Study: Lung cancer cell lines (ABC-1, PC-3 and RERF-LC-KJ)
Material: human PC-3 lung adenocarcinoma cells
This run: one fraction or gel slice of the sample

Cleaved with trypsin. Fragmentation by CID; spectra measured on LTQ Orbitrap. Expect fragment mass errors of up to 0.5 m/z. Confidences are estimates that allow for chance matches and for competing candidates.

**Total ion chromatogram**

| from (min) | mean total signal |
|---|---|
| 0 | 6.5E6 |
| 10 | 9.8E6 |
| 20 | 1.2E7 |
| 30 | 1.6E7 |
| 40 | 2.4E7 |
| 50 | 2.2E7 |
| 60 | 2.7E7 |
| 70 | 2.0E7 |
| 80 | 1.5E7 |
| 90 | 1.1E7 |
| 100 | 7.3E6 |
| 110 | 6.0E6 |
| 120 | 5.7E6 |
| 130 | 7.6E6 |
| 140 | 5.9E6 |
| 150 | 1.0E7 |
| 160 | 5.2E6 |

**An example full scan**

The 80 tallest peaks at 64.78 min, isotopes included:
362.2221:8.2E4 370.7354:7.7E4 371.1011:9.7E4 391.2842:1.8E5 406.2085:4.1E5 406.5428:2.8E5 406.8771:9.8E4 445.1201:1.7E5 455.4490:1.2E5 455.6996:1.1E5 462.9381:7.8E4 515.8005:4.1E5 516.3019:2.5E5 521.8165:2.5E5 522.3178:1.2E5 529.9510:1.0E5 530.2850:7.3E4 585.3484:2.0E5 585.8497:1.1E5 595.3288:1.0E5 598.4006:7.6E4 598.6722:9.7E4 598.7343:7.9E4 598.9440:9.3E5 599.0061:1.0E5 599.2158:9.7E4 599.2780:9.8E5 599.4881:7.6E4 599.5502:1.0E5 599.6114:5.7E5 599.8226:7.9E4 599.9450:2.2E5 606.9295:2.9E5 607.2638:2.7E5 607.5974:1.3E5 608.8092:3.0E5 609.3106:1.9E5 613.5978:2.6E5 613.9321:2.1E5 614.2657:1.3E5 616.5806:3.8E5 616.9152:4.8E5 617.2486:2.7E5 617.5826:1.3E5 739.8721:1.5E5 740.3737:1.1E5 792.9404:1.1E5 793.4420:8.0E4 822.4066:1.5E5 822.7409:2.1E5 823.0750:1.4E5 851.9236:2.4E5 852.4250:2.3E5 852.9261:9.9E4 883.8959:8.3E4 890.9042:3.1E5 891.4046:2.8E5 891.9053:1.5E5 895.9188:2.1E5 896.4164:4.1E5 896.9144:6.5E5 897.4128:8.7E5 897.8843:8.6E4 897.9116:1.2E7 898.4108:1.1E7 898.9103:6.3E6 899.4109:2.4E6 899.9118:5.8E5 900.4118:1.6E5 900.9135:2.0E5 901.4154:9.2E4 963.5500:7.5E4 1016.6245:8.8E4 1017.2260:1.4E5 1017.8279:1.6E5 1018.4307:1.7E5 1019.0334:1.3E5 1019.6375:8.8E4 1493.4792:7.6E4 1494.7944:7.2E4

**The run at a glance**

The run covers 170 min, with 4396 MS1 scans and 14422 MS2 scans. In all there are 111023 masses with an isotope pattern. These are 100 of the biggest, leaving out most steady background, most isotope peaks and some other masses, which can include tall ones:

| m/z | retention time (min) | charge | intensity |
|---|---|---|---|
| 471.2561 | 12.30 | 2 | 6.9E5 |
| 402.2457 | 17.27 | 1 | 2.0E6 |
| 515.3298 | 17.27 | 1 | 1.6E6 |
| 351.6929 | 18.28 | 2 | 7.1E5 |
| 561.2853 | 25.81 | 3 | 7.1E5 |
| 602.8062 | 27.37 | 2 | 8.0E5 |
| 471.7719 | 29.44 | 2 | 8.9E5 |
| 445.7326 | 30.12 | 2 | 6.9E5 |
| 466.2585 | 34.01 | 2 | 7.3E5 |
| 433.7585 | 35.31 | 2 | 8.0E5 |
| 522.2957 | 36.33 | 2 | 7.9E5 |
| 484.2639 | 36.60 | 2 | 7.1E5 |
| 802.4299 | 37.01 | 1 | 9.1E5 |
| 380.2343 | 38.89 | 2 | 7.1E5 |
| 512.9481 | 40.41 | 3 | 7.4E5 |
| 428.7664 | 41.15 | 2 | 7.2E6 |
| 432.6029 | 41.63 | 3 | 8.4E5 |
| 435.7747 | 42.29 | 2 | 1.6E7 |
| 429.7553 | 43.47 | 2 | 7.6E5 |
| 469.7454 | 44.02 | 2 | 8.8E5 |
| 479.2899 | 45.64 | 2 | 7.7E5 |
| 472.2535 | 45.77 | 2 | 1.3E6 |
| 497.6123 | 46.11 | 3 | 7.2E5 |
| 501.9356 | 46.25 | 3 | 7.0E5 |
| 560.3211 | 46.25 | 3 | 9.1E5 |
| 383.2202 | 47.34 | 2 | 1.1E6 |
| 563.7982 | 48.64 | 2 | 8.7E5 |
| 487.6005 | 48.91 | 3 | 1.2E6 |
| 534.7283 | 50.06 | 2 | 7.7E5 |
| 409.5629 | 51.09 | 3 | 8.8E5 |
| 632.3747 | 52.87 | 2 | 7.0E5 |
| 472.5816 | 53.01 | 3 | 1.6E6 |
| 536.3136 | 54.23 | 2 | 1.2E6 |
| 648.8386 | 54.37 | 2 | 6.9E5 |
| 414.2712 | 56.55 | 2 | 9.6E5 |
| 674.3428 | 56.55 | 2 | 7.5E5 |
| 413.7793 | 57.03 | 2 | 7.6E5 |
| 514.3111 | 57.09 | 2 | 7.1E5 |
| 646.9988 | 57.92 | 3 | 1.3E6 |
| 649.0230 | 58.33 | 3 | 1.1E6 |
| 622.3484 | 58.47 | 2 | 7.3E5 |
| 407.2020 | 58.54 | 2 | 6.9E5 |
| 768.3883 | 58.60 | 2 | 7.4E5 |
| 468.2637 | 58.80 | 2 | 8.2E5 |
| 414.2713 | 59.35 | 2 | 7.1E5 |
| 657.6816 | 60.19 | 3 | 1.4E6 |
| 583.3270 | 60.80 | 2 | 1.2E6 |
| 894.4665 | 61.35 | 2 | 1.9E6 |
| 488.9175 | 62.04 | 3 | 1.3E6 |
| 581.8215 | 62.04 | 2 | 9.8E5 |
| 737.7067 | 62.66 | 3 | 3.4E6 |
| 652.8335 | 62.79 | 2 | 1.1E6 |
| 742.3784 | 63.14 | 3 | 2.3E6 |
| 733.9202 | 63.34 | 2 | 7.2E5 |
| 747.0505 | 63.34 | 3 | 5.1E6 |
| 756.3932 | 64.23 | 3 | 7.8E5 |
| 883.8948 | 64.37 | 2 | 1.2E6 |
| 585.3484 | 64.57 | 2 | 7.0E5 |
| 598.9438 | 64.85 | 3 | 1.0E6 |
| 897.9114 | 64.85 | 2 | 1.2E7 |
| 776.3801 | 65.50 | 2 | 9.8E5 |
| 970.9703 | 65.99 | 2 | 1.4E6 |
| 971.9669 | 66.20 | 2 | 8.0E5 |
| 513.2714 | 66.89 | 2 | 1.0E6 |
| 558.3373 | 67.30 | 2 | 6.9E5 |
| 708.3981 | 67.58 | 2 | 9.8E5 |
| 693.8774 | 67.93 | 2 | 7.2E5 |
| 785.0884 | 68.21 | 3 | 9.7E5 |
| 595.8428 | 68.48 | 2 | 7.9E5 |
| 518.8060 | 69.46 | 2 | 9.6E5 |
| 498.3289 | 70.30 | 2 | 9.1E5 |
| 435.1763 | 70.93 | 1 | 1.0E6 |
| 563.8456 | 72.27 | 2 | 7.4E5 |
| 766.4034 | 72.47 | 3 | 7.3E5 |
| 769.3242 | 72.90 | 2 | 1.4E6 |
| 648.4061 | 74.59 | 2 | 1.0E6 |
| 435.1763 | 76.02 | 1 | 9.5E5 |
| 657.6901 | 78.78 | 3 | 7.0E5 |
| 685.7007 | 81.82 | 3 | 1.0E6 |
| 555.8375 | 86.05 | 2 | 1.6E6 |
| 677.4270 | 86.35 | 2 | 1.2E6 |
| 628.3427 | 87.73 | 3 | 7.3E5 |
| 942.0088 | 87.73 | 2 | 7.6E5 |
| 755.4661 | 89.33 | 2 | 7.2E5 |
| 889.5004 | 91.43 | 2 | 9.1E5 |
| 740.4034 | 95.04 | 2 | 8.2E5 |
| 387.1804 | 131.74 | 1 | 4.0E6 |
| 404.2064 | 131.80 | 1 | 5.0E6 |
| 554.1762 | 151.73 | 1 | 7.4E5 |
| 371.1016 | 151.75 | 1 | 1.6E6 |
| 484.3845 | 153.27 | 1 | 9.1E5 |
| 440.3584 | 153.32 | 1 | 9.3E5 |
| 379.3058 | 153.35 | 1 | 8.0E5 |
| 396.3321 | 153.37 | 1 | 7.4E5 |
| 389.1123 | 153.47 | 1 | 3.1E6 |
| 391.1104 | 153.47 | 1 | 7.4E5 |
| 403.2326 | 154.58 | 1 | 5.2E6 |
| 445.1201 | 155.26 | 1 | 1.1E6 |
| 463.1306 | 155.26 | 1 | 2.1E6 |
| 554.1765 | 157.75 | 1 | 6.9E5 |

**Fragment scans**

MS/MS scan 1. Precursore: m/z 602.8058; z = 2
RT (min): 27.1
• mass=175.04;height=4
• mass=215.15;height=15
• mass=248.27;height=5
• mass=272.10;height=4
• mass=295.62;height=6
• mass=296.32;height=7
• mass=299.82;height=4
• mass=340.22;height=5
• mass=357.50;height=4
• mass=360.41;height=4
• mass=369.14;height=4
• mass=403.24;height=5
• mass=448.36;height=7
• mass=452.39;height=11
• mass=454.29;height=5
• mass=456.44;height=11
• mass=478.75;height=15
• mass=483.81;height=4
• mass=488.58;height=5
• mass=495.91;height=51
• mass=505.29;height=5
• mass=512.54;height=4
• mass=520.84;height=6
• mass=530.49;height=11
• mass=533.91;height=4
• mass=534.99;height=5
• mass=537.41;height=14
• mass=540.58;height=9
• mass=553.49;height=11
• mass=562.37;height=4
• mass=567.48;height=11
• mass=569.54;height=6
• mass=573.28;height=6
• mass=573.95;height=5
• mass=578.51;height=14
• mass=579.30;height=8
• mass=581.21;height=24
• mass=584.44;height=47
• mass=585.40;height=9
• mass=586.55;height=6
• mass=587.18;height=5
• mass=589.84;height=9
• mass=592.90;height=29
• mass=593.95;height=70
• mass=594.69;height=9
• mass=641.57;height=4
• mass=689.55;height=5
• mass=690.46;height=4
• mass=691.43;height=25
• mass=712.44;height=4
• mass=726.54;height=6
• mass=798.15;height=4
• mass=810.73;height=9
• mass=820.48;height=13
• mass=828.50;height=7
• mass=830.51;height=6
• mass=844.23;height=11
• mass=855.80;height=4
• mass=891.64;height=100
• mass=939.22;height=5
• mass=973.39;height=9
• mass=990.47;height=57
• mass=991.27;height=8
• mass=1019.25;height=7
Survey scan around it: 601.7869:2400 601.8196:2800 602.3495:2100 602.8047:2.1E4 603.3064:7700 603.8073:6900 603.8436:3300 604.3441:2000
Assignment: LTVAENEAETK
Conf.: 99%
Source protein: Bifunctional glutamate/proline--tRNA ligase (EPRS1, P07814)
Fragment ions:
891.64  y8
593.95  prec-H2O(2+)
990.47  y9
495.91  y9(2+)
691.43  y6
215.15  b2
537.41  y10-H2O(2+)
820.48  y7
594.69  prec-NH3(2+)
296.32  b3-H2O
828.50  b8
448.36  y4
248.27  y2

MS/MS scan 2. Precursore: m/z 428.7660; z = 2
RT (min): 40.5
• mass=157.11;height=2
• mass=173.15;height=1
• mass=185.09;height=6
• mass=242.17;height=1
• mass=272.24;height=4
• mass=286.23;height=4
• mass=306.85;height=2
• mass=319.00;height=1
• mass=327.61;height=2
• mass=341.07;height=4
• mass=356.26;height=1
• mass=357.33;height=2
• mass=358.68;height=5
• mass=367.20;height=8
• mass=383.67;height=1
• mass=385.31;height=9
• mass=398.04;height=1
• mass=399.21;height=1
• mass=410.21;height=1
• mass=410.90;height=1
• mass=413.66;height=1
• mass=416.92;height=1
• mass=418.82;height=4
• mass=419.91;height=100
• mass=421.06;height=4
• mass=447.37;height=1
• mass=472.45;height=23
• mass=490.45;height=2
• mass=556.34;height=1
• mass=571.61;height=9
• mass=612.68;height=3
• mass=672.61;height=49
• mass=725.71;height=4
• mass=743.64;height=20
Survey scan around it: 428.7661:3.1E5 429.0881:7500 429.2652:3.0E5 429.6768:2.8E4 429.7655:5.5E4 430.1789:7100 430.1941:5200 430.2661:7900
Assignment: VTIASLPR
Conf.: 50%
Source protein: Inositol 1,4,5-triphosphate receptor associated 2 (IRAG2, Q12912), if the peptide is right
Fragment ions:
419.91  prec-H2O(2+)
472.45  y4 or b5
385.31  y3 or b4
272.24  y2
286.23  a3
157.11  y1-H2O
357.33  a4

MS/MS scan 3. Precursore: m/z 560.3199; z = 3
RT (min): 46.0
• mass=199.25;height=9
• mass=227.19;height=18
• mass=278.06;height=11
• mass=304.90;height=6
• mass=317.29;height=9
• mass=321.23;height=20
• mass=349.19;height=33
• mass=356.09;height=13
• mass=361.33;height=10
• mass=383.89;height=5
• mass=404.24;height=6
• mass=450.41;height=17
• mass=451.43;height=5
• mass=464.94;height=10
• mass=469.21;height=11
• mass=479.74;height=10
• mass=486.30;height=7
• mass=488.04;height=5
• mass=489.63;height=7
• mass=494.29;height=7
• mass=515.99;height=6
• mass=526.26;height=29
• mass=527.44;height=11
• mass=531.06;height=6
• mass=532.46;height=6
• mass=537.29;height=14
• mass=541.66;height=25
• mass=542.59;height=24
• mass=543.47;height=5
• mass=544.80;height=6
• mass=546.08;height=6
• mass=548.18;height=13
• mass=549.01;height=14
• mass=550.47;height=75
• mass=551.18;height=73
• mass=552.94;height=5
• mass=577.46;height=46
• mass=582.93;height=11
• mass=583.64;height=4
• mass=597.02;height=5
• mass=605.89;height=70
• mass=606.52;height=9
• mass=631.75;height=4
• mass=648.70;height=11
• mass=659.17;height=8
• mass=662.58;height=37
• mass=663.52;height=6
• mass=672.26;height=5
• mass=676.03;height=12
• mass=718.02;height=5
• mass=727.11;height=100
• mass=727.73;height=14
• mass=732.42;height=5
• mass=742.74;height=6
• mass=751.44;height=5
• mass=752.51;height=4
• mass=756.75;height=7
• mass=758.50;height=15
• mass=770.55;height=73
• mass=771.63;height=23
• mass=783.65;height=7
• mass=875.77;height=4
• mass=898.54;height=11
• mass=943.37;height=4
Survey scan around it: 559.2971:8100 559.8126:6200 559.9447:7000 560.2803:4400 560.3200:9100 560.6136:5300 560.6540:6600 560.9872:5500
Assignment: LLELGPKPEVAQQTR
Conf.: 99%
Source protein: Coatomer subunit alpha (COPA, P53621)
Fragment ions:
727.11  y13(2+)
605.89  y11(2+)
577.46  y10(2+)
662.58  y12(2+)
526.26  b5
227.19  b2
356.09  b3
469.21  b4
527.44  b5 isotope
464.94  y8(2+)
199.25  a2
783.65  y14(2+)
404.24  y3
751.44  b7

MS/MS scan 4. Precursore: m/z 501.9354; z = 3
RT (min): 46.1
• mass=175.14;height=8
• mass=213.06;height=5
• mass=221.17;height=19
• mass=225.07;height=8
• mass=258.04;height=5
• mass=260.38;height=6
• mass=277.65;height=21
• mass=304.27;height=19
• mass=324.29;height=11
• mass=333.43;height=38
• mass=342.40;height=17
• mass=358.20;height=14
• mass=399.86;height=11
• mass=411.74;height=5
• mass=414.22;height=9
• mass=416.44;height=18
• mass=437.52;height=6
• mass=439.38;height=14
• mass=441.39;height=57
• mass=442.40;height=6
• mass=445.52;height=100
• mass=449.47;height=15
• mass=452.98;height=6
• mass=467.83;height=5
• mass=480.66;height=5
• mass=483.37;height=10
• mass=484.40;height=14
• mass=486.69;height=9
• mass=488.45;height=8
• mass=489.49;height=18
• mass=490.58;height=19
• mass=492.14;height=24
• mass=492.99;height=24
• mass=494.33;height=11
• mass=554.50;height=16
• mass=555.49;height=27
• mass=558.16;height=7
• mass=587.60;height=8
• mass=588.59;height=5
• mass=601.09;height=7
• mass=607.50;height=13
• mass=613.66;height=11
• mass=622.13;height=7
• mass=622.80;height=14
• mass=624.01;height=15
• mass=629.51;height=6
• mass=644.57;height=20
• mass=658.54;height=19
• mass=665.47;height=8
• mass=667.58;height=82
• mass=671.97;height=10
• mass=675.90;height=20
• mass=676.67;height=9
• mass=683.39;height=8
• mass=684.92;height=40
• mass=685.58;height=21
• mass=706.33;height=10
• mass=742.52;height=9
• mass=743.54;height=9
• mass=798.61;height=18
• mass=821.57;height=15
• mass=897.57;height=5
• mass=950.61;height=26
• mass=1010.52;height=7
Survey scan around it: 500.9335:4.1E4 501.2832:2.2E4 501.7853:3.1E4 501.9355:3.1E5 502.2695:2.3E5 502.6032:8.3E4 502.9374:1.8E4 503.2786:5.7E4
Assignment: GISHVIVDEIHER
Conf.: 99%
Source protein: ATP-dependent RNA helicase A (DHX9, Q08211)
Fragment ions:
445.52  y11(3+)
667.58  y11(2+)
441.39  y3
555.49  y9(2+)
950.61  b9
304.27  y2
798.61  y6
342.40  y5(2+)
554.50  y4
449.47  y7(2+)
624.01  y10(2+)
821.57  b8
607.50  b6
494.33  b5
399.86  y6(2+)
483.37  y12(3+)
665.47  b12(2+) or y5-H2O
683.39  y5
175.14  y1
601.09  b11(2+)
1010.52  y8
442.40  y3 isotope
897.57  y7

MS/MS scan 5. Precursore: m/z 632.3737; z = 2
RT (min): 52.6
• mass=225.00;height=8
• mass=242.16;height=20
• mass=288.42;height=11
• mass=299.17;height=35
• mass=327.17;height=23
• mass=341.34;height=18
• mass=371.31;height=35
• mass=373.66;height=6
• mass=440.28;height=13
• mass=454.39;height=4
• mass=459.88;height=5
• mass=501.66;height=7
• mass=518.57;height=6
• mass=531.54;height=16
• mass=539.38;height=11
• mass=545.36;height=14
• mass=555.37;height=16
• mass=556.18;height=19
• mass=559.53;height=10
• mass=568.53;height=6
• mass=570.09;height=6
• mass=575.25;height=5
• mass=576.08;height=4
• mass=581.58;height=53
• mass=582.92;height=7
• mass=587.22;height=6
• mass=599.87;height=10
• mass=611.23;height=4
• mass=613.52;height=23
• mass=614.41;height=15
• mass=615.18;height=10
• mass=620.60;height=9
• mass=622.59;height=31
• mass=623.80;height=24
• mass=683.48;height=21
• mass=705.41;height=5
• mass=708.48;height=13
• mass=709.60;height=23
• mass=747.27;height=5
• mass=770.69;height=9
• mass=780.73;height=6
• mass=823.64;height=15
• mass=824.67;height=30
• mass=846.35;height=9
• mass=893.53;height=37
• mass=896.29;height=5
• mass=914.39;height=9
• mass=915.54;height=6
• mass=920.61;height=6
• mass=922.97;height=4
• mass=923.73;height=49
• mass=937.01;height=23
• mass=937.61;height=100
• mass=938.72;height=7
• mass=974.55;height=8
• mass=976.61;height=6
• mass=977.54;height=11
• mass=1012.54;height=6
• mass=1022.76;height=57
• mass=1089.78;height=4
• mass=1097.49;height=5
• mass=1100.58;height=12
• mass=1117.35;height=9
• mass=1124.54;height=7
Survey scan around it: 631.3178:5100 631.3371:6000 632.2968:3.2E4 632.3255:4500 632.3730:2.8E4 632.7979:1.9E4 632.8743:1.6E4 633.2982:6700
Assignment: LQVVDQPLPVR
Conf.: 99%
Source protein: Fatty acid synthase (FASN, P49327)
Fragment ions:
1022.76  y9
581.58  y5
923.73  y8
893.53  b8
371.31  y3
824.67  y7
709.60  y6
683.48  b6
242.16  b2
341.34  b3
555.37  b5
440.28  b4
780.73  b7
1089.78  b10

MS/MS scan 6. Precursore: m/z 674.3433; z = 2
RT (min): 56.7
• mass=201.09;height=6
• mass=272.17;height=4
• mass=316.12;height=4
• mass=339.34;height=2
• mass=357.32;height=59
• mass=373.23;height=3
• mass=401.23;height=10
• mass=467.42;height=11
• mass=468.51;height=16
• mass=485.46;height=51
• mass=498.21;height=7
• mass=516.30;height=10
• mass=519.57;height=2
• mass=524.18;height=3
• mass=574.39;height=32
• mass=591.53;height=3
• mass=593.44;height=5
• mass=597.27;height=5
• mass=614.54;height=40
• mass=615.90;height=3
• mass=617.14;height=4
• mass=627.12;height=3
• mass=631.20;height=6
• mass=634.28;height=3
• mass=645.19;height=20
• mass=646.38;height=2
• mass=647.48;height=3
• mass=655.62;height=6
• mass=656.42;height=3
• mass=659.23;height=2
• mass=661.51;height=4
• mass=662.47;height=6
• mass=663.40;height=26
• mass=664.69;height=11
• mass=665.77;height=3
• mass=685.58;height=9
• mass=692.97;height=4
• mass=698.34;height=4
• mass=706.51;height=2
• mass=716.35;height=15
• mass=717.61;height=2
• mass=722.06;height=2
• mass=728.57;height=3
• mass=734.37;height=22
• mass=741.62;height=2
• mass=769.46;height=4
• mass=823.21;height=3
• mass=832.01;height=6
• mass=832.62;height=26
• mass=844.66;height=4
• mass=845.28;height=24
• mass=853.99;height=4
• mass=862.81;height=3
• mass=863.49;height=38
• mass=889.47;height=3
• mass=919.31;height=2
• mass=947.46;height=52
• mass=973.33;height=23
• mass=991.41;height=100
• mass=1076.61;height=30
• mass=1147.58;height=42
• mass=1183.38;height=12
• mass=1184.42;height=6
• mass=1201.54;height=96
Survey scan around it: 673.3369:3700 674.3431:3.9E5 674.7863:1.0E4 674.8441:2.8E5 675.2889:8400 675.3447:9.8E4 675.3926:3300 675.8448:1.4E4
Assignment: SLAEDFAEQPIK
Conf.: 99%
Source protein: Hypoxia up-regulated protein 1 (HYOU1, Q9Y4L1)
Fragment ions:
991.41  b9
1201.54  b11
357.32  y3
947.46  y8
485.46  y4
1147.58  y10
614.54  y5
863.49  b8
574.39  y10(2+)
1076.61  y9
832.62  y7
663.40  b6
845.28  b8-H2O
973.33  b9-H2O
734.37  b7
645.19  b6-H2O
716.35  b7-H2O
467.42  y4-H2O
516.30  b5
401.23  b4
685.58  y6
498.21  b5-H2O
201.09  b2
272.17  b3
373.23  a4
706.51  a7
339.34  y3-H2O
646.38  b6-H2O isotope

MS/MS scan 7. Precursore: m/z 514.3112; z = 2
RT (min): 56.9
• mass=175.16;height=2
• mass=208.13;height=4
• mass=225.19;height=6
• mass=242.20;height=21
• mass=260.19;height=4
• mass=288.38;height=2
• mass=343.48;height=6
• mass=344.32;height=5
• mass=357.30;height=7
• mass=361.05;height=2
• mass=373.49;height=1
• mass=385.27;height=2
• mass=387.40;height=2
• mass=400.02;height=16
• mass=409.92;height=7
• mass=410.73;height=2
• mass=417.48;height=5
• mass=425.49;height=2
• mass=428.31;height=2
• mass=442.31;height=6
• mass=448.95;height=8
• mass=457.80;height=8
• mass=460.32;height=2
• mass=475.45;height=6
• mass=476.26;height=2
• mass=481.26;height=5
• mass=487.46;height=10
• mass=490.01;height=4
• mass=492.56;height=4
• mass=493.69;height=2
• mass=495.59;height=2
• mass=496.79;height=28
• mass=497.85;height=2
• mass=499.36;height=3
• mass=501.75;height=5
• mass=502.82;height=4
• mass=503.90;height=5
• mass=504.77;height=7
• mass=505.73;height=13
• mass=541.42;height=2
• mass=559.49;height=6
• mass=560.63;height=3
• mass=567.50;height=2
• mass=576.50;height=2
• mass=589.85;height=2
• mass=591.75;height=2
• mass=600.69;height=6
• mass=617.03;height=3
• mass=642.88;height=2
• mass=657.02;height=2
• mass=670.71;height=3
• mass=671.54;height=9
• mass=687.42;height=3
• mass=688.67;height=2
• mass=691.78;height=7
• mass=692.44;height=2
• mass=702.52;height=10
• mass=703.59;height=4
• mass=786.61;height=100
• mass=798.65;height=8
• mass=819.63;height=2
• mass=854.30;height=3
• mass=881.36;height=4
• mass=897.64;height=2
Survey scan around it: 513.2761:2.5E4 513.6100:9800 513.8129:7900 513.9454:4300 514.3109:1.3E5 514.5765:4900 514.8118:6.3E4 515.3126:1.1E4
Assignment: LQDAINILK
Conf.: 99%
Source protein: Leucine-rich PPR motif-containing protein, mitochondrial (LRPPRC, P42704)
Fragment ions:
786.61  y7
242.20  b2
505.73  prec-H2O(2+)
487.46  y4
671.54  y6
448.95  y8-H2O(2+)
357.30  b3
225.19  b2-NH3
260.19  y2
428.31  b4
541.42  b5

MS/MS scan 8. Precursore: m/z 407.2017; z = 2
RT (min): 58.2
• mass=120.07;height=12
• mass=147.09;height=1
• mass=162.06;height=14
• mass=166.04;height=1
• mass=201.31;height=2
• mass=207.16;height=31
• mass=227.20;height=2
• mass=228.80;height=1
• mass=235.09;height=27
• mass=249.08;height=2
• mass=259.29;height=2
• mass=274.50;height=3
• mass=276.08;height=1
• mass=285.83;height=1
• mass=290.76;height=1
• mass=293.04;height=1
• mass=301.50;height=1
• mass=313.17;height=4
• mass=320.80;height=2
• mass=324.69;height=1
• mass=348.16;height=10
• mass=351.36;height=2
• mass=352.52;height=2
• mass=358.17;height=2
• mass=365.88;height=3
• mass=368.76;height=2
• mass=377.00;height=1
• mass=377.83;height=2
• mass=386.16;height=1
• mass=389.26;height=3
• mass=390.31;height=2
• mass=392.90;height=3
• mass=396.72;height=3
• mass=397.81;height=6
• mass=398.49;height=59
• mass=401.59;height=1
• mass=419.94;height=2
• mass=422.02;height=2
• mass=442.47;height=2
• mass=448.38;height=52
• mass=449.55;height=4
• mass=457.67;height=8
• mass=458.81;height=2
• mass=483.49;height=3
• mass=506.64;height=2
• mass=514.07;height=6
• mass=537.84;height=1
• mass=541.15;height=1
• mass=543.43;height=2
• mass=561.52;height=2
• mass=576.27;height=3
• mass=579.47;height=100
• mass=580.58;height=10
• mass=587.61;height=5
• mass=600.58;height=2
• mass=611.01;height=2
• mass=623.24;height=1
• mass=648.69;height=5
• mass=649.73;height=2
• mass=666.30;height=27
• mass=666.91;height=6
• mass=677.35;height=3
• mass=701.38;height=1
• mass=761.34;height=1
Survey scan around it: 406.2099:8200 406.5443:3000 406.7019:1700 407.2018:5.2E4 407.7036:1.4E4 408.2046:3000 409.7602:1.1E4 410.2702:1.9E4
Assignment: FSMPGFK
Conf.: 95%
Source protein: Neuroblast differentiation-associated protein AHNAK (AHNAK, Q09666)
Fragment ions:
579.47  y5
398.49  prec-H2O(2+)
448.38  y4
207.16  a2
235.09  b2
666.30  y6
580.58  y5 isotope
348.16  b3-H2O
449.55  y4 isotope
351.36  y3

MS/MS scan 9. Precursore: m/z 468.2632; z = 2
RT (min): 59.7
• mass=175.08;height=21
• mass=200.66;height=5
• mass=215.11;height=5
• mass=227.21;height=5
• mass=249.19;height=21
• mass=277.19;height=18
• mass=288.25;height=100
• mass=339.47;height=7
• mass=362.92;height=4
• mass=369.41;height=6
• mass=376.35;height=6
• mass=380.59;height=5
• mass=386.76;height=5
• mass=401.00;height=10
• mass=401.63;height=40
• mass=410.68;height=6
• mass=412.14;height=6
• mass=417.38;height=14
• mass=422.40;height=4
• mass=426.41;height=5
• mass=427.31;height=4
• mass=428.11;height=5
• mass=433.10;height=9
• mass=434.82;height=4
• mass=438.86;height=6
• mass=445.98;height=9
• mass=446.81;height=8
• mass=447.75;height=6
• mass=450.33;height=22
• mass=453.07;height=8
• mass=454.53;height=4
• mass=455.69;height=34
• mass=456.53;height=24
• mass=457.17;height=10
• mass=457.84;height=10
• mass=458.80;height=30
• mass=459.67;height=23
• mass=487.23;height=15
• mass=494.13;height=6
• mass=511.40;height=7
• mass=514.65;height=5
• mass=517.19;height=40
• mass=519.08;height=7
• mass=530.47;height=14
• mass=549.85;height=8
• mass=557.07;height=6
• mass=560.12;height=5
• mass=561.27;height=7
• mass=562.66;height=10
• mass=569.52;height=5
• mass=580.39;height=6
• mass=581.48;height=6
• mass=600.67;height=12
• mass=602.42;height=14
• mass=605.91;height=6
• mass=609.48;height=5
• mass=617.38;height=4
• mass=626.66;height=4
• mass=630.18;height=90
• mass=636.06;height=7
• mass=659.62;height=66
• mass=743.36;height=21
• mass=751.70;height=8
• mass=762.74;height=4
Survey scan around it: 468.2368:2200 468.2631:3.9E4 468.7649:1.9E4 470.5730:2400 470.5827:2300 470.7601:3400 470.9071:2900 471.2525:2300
Assignment: YLELLER
Conf.: 95%
Source protein: Clustered mitochondria protein homolog (CLUH, O75153)
Fragment ions:
659.62  y5
458.80  prec-H2O(2+)
249.19  a2
743.36  b6-H2O
175.08  y1
277.19  b2
530.47  y4
417.38  y3

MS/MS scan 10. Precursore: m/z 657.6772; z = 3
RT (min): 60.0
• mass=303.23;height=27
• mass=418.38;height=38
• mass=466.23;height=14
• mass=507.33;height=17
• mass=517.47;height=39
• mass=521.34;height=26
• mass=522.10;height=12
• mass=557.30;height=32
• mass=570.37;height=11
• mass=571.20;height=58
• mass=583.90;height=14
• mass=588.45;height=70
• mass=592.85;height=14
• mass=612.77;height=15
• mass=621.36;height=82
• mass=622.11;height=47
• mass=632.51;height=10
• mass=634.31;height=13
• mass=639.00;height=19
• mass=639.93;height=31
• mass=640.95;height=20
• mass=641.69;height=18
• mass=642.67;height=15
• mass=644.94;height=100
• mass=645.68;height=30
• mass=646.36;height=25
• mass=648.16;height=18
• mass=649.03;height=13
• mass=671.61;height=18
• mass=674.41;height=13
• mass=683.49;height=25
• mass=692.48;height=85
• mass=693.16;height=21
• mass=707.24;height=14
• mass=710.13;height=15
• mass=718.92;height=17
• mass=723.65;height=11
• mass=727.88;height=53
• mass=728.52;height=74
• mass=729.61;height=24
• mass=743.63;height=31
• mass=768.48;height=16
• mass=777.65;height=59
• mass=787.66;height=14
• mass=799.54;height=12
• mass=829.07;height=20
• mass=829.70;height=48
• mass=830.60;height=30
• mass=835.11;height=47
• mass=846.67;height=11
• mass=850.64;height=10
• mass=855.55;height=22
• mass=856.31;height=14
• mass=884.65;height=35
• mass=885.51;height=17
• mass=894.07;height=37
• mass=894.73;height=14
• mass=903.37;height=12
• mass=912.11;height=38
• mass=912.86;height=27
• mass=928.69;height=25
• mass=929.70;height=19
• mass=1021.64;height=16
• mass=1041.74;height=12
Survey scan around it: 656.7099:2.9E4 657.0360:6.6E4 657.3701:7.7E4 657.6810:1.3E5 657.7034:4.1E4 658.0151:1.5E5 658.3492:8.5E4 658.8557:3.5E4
Assignment: LASTLVHLGEYQAAVDGAR
Conf.: 90%
Source protein: Clathrin heavy chain 1 (CLTC, Q00610)
Fragment ions:
692.48  b13(2+)
588.45  y6
777.65  b15(2+)
727.88  b14(2+)
835.11  b16(2+)
517.47  y5
418.38  y4
894.07  y17(2+)
743.63  y14(2+)
303.23  y3
648.16  b12-H2O(2+)
1021.64  b10
787.66  y8
592.85  b11(2+)
570.37  y6-H2O
850.64  y16(2+)

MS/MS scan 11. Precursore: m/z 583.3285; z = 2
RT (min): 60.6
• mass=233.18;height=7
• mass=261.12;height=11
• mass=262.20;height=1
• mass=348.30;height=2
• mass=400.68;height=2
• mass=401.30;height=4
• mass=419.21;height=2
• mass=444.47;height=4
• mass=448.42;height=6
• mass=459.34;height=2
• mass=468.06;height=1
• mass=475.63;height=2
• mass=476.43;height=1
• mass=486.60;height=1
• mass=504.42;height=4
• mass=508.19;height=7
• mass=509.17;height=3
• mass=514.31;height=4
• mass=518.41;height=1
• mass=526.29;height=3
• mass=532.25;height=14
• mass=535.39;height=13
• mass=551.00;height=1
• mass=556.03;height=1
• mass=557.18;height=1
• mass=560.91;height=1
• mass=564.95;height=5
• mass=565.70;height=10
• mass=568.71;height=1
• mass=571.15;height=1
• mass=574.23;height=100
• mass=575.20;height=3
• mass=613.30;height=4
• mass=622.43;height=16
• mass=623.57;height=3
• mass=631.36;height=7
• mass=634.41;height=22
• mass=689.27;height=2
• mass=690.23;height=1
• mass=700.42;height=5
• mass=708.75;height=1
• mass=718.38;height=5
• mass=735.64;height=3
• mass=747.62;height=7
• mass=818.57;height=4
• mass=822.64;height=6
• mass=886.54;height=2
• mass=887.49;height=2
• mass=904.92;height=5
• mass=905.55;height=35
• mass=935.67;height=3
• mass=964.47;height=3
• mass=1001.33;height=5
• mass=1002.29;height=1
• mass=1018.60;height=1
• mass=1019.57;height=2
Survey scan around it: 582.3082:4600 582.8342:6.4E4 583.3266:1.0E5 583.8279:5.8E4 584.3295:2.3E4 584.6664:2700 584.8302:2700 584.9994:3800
Assignment: FLSAIVSSVDK
Conf.: 99%
Source protein: Ras GTPase-activating-like protein IQGAP1 (IQGAP1, P46940)
Fragment ions:
574.23  prec-H2O(2+)
905.55  y9
634.41  y6
532.25  b5
535.39  y5
261.12  b2
747.62  y7
233.18  a2
631.36  b6
448.42  y4
718.38  b7
700.42  b7-H2O
504.42  a5
613.30  b6-H2O
514.31  b5-H2O
401.30  b4-H2O
818.57  y8
419.21  b4
348.30  b3

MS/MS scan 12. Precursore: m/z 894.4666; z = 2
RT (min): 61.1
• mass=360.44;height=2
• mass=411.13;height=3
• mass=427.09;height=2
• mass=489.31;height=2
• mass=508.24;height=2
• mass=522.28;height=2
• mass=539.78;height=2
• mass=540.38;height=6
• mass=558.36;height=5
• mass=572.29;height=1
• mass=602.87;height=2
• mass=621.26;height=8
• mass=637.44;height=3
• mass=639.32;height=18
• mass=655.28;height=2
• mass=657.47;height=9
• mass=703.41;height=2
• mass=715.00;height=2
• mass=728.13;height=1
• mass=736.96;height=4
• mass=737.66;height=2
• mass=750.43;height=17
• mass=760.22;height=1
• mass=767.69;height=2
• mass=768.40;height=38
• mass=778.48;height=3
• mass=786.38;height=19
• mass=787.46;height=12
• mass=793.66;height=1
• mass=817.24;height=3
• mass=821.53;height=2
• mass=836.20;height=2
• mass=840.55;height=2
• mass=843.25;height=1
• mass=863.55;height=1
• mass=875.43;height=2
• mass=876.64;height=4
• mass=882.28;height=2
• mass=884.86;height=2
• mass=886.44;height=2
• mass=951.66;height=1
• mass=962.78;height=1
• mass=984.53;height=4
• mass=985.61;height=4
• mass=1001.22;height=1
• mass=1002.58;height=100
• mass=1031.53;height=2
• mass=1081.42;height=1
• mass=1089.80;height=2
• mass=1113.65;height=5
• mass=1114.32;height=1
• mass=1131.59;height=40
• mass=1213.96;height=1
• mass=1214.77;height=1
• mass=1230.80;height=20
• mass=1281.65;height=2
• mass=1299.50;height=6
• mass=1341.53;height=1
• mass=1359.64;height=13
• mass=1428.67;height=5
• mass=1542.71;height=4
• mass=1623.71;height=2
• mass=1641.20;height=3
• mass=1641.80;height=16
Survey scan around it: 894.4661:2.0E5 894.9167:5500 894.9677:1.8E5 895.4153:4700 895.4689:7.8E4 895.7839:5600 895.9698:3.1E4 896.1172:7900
Assignment: TITLEVEPSDTIENVK
Conf.: 99%
Source protein: Ubiquitin-ribosomal protein eL40 fusion protein (UBA52, P62987) (or a close relative)
Fragment ions:
1002.58  y9
1131.59  y10
768.40  b7-H2O
1230.80  y11
786.38  b7
639.32  b6-H2O
1641.80  b15
1359.64  y12
787.46  b7 isotope
657.47  b6
540.38  b5-H2O
1299.50  b12
1113.65  y10-H2O
1428.67  b13
558.36  b5
984.53  y9-H2O
736.96  y13(2+)
1542.71  b14
778.48  y14-H2O(2+)
411.13  b4-H2O
1281.65  b12-H2O
360.44  y3
489.31  y4
703.41  y6

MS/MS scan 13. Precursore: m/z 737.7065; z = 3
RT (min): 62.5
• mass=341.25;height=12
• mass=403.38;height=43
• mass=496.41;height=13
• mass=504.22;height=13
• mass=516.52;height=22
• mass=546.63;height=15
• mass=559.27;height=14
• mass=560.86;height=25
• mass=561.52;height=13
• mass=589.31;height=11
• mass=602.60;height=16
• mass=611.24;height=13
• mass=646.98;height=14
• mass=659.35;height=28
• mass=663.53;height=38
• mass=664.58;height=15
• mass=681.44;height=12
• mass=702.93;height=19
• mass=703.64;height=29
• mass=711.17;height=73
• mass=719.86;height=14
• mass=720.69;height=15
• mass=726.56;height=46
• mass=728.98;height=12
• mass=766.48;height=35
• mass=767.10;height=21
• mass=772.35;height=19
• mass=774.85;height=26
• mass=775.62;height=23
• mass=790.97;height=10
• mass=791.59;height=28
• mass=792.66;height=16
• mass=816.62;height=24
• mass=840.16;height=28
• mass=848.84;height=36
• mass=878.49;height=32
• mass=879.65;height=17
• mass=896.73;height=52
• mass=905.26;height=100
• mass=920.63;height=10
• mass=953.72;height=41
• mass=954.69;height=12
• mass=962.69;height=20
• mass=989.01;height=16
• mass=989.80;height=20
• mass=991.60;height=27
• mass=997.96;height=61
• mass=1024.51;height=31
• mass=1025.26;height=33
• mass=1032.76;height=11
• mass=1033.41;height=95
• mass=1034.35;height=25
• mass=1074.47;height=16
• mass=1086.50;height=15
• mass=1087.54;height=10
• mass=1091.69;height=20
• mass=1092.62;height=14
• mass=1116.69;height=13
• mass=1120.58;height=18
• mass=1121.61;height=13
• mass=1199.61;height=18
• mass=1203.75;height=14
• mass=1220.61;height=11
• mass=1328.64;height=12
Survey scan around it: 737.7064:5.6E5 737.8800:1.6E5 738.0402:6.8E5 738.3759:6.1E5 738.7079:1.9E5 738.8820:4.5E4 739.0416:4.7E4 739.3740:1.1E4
Assignment: LGEHNIDVLEGNEQFINAAK
Conf.: 99%
Source protein: Trypsin (P00761, Sus scrofa), a common contaminant
Fragment ions:
905.26  b16(2+)
1033.41  b19(2+)
711.17  b13(2+)
997.96  b18(2+)
403.38  y4
663.53  y6
848.84  b15(2+)
878.49  b8
791.59  y7
991.60  b9
774.85  y14(2+) or b14(2+)
560.86  b10(2+)
516.52  y5
1091.69  y10
879.65  b8 isotope
792.66  y7 isotope
664.58  y6 isotope
546.63  y10(2+)
1092.62  y10 isotope
611.24  y11(2+)
496.41  b9(2+)
681.44  y18(3+)
1220.61  y11
589.31  b11(2+)
920.63  y8

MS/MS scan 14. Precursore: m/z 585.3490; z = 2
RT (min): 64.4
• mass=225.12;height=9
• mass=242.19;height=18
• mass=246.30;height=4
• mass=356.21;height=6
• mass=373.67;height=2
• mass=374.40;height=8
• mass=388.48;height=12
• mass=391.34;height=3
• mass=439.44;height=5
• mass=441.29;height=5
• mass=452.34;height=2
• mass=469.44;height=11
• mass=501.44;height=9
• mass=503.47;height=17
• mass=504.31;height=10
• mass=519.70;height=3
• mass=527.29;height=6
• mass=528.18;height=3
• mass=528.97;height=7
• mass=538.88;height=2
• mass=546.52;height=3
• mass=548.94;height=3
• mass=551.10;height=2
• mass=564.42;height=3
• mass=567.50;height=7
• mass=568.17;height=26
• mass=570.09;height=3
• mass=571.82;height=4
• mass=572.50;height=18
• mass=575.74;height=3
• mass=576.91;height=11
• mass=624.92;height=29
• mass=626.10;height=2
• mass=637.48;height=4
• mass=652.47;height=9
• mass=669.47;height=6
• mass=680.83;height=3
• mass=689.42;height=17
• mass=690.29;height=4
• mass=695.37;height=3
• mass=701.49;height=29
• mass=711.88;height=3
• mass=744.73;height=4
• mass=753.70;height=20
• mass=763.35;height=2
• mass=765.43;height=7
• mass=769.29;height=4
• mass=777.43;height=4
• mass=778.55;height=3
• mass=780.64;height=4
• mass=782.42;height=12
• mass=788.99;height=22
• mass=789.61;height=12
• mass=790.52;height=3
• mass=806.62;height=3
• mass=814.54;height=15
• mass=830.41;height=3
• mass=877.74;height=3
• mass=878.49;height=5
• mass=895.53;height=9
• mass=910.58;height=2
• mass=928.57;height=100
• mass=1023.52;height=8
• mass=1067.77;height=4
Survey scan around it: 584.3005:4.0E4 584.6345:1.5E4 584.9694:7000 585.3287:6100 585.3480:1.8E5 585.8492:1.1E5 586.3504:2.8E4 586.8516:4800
Assignment: IQNLEALLQK
Conf.: 99%
Source protein: Early endosome antigen 1 (EEA1, Q15075)
Fragment ions:
928.57  y8
701.49  y6
242.19  b2
572.50  y5
814.54  y7
388.48  y3
782.42  b7
469.44  b4
501.44  y4
895.53  b8
225.12  b2-NH3
1023.52  b9
765.43  b7-NH3
528.97  y9(2+)
669.47  b6
356.21  b3
441.29  a4
878.49  b8-NH3
452.34  b4-NH3
910.58  y8-H2O

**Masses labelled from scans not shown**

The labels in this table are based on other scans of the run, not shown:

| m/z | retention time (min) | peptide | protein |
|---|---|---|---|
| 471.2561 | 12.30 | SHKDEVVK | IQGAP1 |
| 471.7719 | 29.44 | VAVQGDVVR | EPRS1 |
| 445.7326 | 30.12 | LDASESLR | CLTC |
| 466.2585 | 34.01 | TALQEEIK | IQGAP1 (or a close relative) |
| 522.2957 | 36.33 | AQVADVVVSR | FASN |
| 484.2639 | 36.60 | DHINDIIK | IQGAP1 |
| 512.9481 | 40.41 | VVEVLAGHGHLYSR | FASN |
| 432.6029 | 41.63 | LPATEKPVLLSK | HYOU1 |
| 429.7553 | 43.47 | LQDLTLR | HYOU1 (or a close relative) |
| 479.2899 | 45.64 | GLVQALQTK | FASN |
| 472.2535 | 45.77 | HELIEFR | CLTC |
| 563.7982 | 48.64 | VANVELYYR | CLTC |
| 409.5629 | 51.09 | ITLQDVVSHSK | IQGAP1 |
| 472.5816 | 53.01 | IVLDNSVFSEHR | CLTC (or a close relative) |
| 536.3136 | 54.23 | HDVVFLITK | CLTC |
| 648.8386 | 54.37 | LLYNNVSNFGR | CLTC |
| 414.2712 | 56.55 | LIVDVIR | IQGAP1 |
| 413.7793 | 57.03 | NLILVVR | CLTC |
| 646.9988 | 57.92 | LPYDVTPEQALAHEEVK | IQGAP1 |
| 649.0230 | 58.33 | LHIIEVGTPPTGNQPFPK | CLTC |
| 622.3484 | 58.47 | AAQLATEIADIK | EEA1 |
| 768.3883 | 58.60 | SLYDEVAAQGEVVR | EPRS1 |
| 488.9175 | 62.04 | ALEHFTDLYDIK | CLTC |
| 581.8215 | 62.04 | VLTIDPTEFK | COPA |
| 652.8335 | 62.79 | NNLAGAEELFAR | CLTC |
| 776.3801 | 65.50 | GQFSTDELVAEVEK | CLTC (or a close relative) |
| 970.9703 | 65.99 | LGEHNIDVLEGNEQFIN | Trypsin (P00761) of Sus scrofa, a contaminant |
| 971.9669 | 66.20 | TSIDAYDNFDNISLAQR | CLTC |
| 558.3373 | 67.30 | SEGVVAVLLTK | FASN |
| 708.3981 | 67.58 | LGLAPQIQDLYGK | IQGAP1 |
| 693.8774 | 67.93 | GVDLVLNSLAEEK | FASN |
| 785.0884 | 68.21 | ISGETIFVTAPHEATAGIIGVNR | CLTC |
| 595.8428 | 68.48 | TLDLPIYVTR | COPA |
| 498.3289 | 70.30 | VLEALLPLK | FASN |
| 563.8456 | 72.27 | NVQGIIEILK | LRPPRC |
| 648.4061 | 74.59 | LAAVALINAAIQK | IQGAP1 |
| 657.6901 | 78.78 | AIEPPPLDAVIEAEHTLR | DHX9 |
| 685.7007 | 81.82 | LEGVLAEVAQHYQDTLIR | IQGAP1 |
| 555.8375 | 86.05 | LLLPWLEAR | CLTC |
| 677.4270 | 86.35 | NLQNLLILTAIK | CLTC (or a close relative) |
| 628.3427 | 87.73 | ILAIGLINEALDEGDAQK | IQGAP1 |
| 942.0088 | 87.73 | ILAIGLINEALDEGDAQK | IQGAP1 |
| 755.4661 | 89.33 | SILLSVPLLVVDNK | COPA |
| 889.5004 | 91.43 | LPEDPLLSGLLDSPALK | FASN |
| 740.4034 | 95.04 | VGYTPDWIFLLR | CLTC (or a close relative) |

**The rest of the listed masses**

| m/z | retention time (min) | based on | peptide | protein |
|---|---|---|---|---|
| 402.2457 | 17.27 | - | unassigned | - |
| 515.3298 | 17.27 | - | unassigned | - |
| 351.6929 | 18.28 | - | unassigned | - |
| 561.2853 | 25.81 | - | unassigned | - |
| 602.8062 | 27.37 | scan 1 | LTVAENEAETK | EPRS1 |
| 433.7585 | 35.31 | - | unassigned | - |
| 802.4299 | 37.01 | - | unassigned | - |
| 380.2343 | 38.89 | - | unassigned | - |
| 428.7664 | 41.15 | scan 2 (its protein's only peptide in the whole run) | VTIASLPR (uncertain) | IRAG2, if the peptide is right (rests on one peptide) |
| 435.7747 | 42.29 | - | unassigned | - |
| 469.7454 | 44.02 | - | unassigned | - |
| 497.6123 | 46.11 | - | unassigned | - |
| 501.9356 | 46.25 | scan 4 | GISHVIVDEIHER | DHX9 |
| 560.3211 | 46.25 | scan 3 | LLELGPKPEVAQQTR | COPA |
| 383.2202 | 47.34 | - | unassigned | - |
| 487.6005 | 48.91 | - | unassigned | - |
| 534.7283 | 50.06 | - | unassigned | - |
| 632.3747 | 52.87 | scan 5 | LQVVDQPLPVR | FASN |
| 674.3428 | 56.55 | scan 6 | SLAEDFAEQPIK | HYOU1 |
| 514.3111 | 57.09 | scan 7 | LQDAINILK | LRPPRC |
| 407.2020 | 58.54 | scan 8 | FSMPGFK | AHNAK |
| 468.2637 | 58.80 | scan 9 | YLELLER | CLUH |
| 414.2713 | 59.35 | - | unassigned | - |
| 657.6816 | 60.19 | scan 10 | LASTLVHLGEYQAAVDGAR | CLTC |
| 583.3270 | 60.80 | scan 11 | FLSAIVSSVDK | IQGAP1 |
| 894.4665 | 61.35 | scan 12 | TITLEVEPSDTIENVK | UBA52 (or a close relative) |
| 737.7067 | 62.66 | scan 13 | LGEHNIDVLEGNEQFINAAK | Trypsin (P00761) of Sus scrofa, a contaminant |
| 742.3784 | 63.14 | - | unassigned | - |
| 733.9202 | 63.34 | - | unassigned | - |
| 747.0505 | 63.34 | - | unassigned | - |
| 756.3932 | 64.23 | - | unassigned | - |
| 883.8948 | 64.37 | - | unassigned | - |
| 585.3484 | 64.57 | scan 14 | IQNLEALLQK | EEA1 |
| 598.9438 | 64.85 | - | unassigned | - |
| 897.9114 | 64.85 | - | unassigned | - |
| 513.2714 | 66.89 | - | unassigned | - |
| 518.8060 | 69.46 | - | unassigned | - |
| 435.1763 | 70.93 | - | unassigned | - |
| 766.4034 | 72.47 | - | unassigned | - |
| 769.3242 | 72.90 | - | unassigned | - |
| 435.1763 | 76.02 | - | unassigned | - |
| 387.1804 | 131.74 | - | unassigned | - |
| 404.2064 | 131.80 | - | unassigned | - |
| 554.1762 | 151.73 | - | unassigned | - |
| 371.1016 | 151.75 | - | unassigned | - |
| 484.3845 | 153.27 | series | likely an ethoxylated polymer, in a series 44.026 Da apart in neutral mass | - |
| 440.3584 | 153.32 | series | likely an ethoxylated polymer, in a series 44.026 Da apart in neutral mass | - |
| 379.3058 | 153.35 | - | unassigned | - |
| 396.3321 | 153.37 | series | likely an ethoxylated polymer, in a series 44.026 Da apart in neutral mass | - |
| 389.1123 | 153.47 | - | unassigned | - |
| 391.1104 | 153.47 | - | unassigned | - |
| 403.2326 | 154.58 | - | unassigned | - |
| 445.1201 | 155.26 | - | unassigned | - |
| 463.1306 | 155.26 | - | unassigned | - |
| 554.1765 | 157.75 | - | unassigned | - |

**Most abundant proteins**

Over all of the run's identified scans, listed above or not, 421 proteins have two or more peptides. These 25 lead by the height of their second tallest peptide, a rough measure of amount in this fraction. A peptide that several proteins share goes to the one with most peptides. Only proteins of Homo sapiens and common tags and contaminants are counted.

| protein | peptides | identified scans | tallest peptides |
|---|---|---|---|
| Trypsin (P00761, Sus scrofa), a common contaminant | 7 | 19 | 1.2E7 3.4E6 1.8E6 |
| Clathrin heavy chain 1 (CLTC, Q00610) | 69 | 118 | 1.6E6 1.6E6 1.4E6 |
| Ubiquitin-ribosomal protein eL40 fusion protein (UBA52, P62987) (or a close relative) | 4 | 8 | 1.9E6 1.4E6 1.2E6 |
| Ras GTPase-activating-like protein IQGAP1 (IQGAP1, P46940) | 84 | 127 | 1.3E6 1.2E6 1.0E6 |
| Fatty acid synthase (FASN, P49327) | 87 | 119 | 9.2E5 9.1E5 9.1E5 |
| Coatomer subunit alpha (COPA, P53621) | 49 | 65 | 9.8E5 9.1E5 7.9E5 |
| Bifunctional glutamate/proline--tRNA ligase (EPRS1, P07814) | 61 | 98 | 8.9E5 8.0E5 7.7E5 |
| Hypoxia up-regulated protein 1 (HYOU1, Q9Y4L1) | 41 | 72 | 8.4E5 7.6E5 7.5E5 |
| Leucine-rich PPR motif-containing protein, mitochondrial (LRPPRC, P42704) | 68 | 96 | 7.4E5 7.1E5 6.3E5 |
| Early endosome antigen 1 (EEA1, Q15075) | 72 | 100 | 7.3E5 7.0E5 6.2E5 |
| ATP-dependent RNA helicase A (DHX9, Q08211) | 37 | 58 | 7.0E5 7.0E5 4.8E5 |
| Elongation factor 1-alpha 1 (EEF1A1, P68104) (or a close relative) | 12 | 16 | 9.3E5 7.0E5 5.3E5 |
| Isoleucine--tRNA ligase, cytoplasmic (IARS1, P41252) | 42 | 63 | 7.0E5 6.7E5 6.3E5 |
| Neuroblast differentiation-associated protein AHNAK (AHNAK, Q09666) | 122 | 133 | 6.9E5 6.3E5 4.8E5 |
| Heat shock protein HSP 90-alpha (HSP90AA1, P07900) | 26 | 32 | 6.3E5 6.2E5 4.7E5 |
| Epidermal growth factor receptor (EGFR, P00533) | 19 | 28 | 9.2E5 5.6E5 5.5E5 |
| Ribosome-binding protein 1 (RRBP1, Q9P2E9) | 52 | 62 | 6.2E5 4.9E5 4.0E5 |
| Heterogeneous nuclear ribonucleoprotein U (HNRNPU, Q00839) | 20 | 25 | 4.6E5 4.3E5 4.2E5 |
| Myosin-9 (MYH9, P35579) | 70 | 103 | 4.8E5 4.2E5 4.1E5 |
| Vigilin (HDLBP, Q00341) | 40 | 59 | 5.4E5 4.1E5 4.0E5 |
| Transferrin receptor protein 1 (TFRC, P02786) | 23 | 31 | 5.2E5 4.0E5 3.8E5 |
| Splicing factor 3B subunit 1 (SF3B1, O75533) | 38 | 54 | 4.0E5 3.9E5 3.2E5 |
| Microtubule-associated protein 4 (MAP4, P27816) | 34 | 42 | 4.4E5 3.8E5 3.6E5 |
| Heat shock protein HSP 90-beta (HSP90AB1, P08238) | 13 | 17 | 4.2E5 3.5E5 2.8E5 |
| Eukaryotic translation initiation factor 3 subunit A (EIF3A, Q14152) | 51 | 64 | 4.1E5 3.4E5 3.4E5 |